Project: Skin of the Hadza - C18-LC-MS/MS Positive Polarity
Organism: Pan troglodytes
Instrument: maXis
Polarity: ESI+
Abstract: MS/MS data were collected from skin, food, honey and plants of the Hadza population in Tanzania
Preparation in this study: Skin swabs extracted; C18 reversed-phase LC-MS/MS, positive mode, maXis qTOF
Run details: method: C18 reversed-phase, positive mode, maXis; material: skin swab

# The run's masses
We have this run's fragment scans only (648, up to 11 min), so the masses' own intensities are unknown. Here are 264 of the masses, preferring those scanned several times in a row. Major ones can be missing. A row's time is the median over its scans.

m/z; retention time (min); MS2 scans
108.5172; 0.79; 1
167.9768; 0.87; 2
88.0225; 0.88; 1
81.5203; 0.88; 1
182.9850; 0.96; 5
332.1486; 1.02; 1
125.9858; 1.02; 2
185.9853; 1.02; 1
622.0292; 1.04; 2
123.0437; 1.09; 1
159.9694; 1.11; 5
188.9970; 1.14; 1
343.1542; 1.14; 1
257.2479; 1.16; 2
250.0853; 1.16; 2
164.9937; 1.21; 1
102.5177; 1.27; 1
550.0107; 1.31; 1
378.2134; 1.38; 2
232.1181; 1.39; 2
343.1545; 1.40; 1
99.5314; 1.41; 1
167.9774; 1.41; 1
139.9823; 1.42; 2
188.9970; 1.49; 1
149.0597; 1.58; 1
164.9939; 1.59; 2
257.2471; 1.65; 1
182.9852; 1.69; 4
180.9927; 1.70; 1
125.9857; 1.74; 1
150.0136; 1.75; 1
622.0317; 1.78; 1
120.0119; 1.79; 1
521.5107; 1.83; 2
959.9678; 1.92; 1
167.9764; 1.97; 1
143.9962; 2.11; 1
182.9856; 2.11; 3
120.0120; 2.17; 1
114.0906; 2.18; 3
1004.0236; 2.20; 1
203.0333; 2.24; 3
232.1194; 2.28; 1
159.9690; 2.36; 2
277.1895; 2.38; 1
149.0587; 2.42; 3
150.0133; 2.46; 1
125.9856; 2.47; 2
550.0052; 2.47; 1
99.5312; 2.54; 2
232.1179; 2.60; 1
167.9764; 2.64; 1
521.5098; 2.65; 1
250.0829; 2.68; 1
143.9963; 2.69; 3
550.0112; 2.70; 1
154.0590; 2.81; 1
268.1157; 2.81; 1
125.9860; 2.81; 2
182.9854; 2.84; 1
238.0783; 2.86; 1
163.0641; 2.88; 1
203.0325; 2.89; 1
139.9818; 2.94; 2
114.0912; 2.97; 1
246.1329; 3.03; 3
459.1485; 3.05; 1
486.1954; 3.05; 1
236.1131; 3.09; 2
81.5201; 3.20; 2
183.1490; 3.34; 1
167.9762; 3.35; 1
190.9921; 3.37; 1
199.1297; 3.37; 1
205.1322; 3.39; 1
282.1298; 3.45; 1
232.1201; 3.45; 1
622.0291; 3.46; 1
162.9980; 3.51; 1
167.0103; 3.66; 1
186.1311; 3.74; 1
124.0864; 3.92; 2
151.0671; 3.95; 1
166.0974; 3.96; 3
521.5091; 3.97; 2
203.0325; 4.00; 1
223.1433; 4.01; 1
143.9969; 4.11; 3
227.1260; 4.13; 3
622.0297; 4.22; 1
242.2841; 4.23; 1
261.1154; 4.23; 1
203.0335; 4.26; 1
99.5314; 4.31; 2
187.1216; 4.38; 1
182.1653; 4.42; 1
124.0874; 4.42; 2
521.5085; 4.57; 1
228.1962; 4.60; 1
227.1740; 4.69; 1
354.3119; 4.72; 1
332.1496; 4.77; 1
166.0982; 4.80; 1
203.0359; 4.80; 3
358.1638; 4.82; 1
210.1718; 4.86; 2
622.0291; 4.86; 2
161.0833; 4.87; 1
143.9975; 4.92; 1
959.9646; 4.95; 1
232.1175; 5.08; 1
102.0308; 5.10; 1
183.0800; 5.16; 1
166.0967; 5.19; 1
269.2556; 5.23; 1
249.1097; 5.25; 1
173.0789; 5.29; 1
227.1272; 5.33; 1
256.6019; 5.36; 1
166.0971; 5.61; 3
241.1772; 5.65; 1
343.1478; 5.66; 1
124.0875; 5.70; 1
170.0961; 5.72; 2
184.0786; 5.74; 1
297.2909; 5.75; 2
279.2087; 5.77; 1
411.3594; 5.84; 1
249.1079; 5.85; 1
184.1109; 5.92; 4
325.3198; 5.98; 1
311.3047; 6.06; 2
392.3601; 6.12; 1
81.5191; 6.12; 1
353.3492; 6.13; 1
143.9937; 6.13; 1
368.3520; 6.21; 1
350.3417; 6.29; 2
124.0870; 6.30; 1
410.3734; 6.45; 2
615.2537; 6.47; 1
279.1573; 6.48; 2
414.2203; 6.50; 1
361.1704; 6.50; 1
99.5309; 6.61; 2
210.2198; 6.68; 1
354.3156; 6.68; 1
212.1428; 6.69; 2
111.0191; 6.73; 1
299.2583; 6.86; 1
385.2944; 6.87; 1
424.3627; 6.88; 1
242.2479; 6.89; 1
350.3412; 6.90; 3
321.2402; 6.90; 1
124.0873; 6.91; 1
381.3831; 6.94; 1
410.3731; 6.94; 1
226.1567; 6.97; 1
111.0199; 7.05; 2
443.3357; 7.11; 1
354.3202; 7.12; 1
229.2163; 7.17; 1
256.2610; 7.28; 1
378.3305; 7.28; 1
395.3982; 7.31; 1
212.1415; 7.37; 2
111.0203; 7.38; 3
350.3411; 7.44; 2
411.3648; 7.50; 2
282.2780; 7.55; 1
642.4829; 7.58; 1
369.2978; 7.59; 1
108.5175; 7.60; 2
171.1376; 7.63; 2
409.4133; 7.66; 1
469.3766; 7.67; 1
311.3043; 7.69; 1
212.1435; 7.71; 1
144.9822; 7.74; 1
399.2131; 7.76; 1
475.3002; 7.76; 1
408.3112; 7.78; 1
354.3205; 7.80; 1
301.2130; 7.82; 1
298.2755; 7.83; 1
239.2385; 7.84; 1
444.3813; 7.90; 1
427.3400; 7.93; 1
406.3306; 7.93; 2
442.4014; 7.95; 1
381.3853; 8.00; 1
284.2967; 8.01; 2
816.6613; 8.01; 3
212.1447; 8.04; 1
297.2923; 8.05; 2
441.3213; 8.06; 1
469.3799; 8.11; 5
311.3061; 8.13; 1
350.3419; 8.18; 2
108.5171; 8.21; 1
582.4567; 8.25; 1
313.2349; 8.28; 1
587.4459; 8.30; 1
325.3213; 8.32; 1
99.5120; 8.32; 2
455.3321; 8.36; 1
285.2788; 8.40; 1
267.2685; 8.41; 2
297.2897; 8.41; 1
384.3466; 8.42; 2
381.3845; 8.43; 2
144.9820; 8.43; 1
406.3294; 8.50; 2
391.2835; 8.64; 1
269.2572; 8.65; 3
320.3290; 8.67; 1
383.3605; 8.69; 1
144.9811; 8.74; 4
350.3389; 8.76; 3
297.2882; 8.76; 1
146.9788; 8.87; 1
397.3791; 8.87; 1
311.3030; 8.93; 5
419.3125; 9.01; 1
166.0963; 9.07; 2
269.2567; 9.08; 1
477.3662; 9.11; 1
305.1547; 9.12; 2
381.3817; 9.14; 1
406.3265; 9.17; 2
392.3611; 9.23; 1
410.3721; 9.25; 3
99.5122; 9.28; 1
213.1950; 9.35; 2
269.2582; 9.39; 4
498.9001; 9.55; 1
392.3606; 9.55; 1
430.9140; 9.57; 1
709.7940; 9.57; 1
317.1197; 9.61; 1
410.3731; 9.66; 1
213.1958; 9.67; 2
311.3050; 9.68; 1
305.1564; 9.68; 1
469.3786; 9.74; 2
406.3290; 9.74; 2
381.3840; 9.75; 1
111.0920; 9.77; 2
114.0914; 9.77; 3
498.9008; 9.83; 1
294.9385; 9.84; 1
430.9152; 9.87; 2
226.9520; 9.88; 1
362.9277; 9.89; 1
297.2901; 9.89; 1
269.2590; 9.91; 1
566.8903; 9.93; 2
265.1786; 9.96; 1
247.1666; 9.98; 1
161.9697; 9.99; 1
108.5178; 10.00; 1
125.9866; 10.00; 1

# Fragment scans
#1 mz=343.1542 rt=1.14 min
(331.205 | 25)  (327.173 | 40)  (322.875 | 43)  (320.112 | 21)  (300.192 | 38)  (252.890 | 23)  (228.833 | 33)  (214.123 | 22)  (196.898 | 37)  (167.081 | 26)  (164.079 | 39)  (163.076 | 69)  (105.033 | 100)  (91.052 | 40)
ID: [M+H]+ of C20H22O5; best candidate, uncertain: Di(propylene glycol) dibenzoate, CC(COCC(C)OC(=O)c1ccccc1)OC(=O)c1ccccc1. Much of the strong signal is not assigned to this ion.

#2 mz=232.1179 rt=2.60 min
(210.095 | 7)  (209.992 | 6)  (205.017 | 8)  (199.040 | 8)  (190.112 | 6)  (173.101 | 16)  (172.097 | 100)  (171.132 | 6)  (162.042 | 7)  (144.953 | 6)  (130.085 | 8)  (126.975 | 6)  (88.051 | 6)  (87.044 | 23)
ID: C10H18NO5+; most likely C10H17NO5 as [M+H]+. No structure assigned.
Chance of each structure for C10H17NO5 [M+H]+:
  2-[acetyl(2-acetyloxyethyl)amino]ethyl acetate, CC(=O)OCCN(CCOC(C)=O)C(C)=O 15%
  something else 85%
Annotated peaks:
  87.044: C4H7O2+ loss of C6H11NO3
  162.042: C5H8NO5+ loss of C5H10
  172.097: C8H14NO3+ loss of C2H4O2

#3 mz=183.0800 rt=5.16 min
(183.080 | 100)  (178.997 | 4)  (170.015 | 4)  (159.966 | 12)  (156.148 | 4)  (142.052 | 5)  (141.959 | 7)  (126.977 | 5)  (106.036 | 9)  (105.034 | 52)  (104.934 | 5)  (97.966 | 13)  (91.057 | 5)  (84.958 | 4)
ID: [M+H]+ of C13H10O; best candidate, uncertain: Benzophenone, O=C(c1ccccc1)c1ccccc1. A better scan would help confirm this.
Chance of each structure for C13H10O [M+H]+:
  Benzophenone, O=C(c1ccccc1)c1ccccc1 52%
  Atractylodin, CC=CC#CC#CC=Cc1ccco1 3%
  something else 45%
Annotated peaks:
  105.034: C7H5O+ loss of C6H6
  183.080: precursor

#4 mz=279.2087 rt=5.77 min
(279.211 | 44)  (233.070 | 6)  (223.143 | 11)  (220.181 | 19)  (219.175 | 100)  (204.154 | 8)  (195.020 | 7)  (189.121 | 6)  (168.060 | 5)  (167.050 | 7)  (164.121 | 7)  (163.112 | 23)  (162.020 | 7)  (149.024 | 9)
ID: C16H27N2O2+; most likely C16H26N2O2 as [M+H]+. No structure assigned. A better scan would help confirm this.
Annotated peaks:
  163.112: C11H15O+ loss of C5H12N2O
  219.175: C15H23O+ loss of CH4N2O
  223.143: C12H19N2O2+ loss of C4H8

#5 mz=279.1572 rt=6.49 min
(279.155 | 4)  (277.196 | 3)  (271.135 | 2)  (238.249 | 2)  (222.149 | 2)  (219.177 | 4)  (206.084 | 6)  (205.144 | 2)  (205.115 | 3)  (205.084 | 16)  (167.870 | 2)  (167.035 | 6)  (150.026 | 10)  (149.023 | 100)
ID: C16H23O4+; most likely C16H22O4 as [M+H]+. No structure assigned. Class: Benzene and substituted derivatives. A better scan would help confirm this.
Annotated peaks:
  149.023: C8H5O3+ loss of C8H18O
  167.035: C8H7O4+ loss of C8H16

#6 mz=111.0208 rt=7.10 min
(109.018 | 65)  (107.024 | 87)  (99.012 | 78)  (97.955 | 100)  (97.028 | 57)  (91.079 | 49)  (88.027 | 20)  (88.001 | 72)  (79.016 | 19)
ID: C2H8O3P+; most likely C2H7O3P as [M+H]+. No structure assigned. Much of the strong signal is not assigned to this ion.

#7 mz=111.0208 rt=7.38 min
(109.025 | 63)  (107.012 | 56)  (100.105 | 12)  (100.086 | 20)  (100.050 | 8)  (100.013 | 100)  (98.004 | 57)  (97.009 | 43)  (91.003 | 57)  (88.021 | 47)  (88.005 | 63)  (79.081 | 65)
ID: C2H8O3P+; most likely C2H7O3P as [M+H]+. No structure assigned. Much of the strong signal is not assigned to this ion.

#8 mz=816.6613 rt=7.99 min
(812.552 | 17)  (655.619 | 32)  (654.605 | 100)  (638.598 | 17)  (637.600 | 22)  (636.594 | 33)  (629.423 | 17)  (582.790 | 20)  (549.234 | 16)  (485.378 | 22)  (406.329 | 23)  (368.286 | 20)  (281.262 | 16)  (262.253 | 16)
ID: A weak lead: HexCer 40:1;O4, C46H89NO10, [M+H]+.
Annotated peaks:
  262.253: C18H32N+
  636.594: C40H78NO4+ loss of C6H12O6
  654.605: C40H80NO5+ loss of C6H10O5

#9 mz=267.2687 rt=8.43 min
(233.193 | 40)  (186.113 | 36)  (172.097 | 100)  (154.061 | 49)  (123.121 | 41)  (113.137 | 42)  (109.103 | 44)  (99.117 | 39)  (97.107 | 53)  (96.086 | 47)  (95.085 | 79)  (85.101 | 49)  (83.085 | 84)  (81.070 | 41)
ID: C18H35O+; most likely C18H34O as [M+H]+. No structure assigned.

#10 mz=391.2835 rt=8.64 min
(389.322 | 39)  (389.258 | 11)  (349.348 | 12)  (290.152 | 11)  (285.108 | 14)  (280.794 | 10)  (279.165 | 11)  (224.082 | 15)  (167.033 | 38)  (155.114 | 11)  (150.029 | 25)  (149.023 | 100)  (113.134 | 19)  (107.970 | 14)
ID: C24H39O4+; most likely C24H38O4 as [M+H]+. No structure assigned. Much of the strong signal is not assigned to this ion.

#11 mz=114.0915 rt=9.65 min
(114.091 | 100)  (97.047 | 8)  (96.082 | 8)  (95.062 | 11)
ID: C6H12NO+; most likely C6H11NO as [M+H]+. No structure assigned.

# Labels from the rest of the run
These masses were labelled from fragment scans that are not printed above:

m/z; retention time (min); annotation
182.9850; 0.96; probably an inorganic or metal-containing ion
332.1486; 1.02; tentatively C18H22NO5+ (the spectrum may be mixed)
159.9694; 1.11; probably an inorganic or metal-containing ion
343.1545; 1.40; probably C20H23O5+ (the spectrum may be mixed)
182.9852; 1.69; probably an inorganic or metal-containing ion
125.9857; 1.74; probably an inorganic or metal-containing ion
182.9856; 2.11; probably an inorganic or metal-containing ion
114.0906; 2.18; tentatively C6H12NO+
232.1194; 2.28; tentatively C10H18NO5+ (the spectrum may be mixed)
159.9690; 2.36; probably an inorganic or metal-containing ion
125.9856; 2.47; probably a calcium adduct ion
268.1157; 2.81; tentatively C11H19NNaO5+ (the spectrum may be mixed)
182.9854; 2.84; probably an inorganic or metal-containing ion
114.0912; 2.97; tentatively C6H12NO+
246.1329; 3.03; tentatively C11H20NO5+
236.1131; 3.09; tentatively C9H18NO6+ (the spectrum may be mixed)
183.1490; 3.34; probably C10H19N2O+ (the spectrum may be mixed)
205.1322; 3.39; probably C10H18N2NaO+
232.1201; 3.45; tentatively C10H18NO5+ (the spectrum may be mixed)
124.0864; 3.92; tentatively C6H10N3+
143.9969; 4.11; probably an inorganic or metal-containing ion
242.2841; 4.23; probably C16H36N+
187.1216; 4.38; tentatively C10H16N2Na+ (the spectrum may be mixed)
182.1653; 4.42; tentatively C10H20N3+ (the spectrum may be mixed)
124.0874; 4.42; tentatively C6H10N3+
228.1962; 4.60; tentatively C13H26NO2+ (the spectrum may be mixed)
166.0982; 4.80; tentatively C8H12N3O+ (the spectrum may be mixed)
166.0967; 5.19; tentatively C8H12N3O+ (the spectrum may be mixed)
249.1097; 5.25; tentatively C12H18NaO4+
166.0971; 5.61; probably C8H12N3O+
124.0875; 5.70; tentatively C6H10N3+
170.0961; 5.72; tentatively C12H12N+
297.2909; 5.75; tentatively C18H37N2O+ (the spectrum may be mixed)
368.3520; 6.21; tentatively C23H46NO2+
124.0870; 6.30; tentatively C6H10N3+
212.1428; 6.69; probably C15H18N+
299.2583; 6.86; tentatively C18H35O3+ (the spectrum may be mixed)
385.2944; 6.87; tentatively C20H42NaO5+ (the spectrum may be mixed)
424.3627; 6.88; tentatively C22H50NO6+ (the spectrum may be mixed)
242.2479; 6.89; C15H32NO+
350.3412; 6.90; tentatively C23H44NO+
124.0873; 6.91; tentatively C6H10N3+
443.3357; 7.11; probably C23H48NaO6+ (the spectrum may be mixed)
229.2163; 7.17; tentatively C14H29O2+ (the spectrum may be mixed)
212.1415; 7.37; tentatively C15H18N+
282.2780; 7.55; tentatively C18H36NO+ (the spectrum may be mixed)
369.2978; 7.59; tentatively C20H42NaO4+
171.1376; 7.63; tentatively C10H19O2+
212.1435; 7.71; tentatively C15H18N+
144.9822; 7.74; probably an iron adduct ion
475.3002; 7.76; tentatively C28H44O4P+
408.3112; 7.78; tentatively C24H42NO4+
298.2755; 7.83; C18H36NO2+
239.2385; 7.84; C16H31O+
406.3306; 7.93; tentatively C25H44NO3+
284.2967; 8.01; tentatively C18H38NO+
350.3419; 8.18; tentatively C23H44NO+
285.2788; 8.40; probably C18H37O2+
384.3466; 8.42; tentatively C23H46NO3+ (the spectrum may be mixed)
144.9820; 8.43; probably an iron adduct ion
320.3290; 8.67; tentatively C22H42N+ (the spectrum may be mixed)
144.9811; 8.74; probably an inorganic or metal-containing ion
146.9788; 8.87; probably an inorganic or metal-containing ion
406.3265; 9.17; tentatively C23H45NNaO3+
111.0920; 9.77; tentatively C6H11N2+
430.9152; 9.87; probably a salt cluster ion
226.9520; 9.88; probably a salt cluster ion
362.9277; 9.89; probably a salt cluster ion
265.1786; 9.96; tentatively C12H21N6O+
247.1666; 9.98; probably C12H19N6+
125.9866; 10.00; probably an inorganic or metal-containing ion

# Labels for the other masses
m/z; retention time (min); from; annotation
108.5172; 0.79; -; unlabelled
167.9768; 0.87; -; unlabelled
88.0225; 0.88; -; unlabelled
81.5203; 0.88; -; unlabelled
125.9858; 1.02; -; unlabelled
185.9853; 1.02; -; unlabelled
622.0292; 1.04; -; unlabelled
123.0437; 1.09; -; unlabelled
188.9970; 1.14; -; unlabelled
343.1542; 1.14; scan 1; tentatively Di(propylene glycol) dibenzoate, C20H22O5 [M+H]+ (the spectrum may be mixed), usually a lab contaminant
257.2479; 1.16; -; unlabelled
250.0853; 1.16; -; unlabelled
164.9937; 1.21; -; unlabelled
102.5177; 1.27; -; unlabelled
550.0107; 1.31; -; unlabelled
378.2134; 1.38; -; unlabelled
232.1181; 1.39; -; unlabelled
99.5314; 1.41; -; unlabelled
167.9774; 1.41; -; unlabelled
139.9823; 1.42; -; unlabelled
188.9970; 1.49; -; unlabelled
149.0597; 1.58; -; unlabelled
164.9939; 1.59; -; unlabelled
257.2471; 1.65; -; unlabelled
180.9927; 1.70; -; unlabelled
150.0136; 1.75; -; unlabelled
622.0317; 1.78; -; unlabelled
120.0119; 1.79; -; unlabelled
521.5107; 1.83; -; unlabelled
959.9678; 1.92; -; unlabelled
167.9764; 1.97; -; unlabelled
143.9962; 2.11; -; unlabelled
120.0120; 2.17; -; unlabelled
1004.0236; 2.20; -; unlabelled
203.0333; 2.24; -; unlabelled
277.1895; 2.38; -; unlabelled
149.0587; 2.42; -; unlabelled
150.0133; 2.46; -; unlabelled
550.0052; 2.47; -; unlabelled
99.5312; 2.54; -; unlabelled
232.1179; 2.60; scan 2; probably C10H17NO5 [M+H]+
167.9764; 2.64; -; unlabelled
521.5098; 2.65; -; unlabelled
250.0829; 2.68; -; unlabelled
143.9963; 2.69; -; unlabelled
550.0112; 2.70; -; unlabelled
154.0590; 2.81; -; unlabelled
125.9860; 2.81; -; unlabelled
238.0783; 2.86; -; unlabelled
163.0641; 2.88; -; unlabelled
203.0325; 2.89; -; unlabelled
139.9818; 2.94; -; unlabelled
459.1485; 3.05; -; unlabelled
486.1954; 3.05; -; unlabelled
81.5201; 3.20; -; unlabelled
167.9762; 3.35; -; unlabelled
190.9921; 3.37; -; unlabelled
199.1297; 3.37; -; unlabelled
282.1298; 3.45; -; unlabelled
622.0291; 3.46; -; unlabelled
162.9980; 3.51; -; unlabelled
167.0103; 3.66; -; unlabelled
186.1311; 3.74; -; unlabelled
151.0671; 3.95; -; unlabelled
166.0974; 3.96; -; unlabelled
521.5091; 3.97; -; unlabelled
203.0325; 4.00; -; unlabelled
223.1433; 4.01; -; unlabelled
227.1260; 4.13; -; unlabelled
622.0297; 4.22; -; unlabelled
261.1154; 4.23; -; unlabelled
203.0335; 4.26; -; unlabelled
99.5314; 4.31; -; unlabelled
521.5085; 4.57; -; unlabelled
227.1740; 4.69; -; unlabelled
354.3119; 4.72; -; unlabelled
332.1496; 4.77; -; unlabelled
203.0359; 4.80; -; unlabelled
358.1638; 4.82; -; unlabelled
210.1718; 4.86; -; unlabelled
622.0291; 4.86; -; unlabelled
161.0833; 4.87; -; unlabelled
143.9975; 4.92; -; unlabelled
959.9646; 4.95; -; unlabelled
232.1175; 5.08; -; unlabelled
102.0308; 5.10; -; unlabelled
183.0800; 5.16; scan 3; tentatively Benzophenone, C13H10O [M+H]+, usually a lab contaminant
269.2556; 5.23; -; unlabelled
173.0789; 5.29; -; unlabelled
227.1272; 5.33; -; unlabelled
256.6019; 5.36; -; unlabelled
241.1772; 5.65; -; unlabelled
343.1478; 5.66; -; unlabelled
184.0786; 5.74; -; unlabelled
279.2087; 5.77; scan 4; probably C16H26N2O2 [M+H]+
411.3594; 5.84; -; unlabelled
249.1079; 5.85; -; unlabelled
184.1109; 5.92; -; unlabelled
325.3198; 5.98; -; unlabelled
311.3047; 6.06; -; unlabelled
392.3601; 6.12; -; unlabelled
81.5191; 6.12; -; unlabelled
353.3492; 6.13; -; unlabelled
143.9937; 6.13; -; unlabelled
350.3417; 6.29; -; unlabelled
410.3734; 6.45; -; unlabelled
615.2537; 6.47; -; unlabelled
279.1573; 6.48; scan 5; probably C16H22O4 [M+H]+
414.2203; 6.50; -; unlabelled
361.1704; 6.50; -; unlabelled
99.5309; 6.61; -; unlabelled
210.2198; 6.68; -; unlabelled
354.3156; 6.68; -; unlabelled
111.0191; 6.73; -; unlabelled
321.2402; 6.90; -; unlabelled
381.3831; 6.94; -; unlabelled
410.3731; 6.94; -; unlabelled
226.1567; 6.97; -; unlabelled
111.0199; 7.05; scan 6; probably C2H7O3P [M+H]+ (the spectrum may be mixed)
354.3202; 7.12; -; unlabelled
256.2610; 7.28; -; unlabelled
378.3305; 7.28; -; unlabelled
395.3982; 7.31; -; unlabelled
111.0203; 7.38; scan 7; probably C2H7O3P [M+H]+ (the spectrum may be mixed)
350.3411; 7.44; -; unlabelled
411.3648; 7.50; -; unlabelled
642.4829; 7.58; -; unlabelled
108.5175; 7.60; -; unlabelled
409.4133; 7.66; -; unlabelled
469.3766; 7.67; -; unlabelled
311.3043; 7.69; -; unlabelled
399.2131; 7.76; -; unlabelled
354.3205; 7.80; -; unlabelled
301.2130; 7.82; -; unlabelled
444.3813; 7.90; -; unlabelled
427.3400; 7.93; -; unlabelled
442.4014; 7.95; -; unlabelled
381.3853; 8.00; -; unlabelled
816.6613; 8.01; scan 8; tentatively HexCer 40:1;O4, C46H89NO10 [M+H]+
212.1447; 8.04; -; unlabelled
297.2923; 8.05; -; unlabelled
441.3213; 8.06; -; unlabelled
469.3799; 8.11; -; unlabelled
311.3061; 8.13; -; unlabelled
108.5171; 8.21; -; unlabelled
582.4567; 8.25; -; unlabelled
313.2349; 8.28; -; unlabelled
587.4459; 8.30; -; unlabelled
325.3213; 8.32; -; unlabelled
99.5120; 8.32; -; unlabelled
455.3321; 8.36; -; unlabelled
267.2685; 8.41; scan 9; probably C18H34O [M+H]+
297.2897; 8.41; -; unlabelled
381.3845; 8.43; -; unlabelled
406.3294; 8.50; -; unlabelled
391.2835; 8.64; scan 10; probably C24H38O4 [M+H]+ (the spectrum may be mixed)
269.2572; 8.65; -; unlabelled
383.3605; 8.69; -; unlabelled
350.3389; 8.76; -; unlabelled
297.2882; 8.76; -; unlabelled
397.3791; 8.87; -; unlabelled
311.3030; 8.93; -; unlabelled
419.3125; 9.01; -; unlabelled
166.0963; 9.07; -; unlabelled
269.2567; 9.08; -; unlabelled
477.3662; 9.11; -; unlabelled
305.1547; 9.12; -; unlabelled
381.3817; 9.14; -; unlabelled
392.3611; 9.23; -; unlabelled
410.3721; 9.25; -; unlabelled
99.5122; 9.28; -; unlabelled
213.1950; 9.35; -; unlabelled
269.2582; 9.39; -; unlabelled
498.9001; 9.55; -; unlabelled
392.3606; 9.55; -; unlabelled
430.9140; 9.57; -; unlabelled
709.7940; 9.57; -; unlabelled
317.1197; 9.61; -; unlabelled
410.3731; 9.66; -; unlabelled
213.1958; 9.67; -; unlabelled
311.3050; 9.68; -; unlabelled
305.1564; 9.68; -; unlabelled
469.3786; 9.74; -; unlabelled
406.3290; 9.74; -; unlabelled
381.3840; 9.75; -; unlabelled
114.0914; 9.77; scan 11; probably C6H11NO [M+H]+
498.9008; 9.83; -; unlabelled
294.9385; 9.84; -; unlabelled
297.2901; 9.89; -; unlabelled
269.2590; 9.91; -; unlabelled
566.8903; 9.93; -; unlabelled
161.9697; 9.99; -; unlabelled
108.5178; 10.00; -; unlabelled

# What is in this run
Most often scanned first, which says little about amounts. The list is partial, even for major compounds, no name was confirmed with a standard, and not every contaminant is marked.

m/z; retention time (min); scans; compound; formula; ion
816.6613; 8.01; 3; tentatively HexCer 40:1;O4; C46H89NO10; [M+H]+
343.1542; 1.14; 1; tentatively Di(propylene glycol) dibenzoate (the spectrum may be mixed), usually a lab contaminant; C20H22O5; [M+H]+
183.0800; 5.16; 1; tentatively Benzophenone, usually a lab contaminant; C13H10O; [M+H]+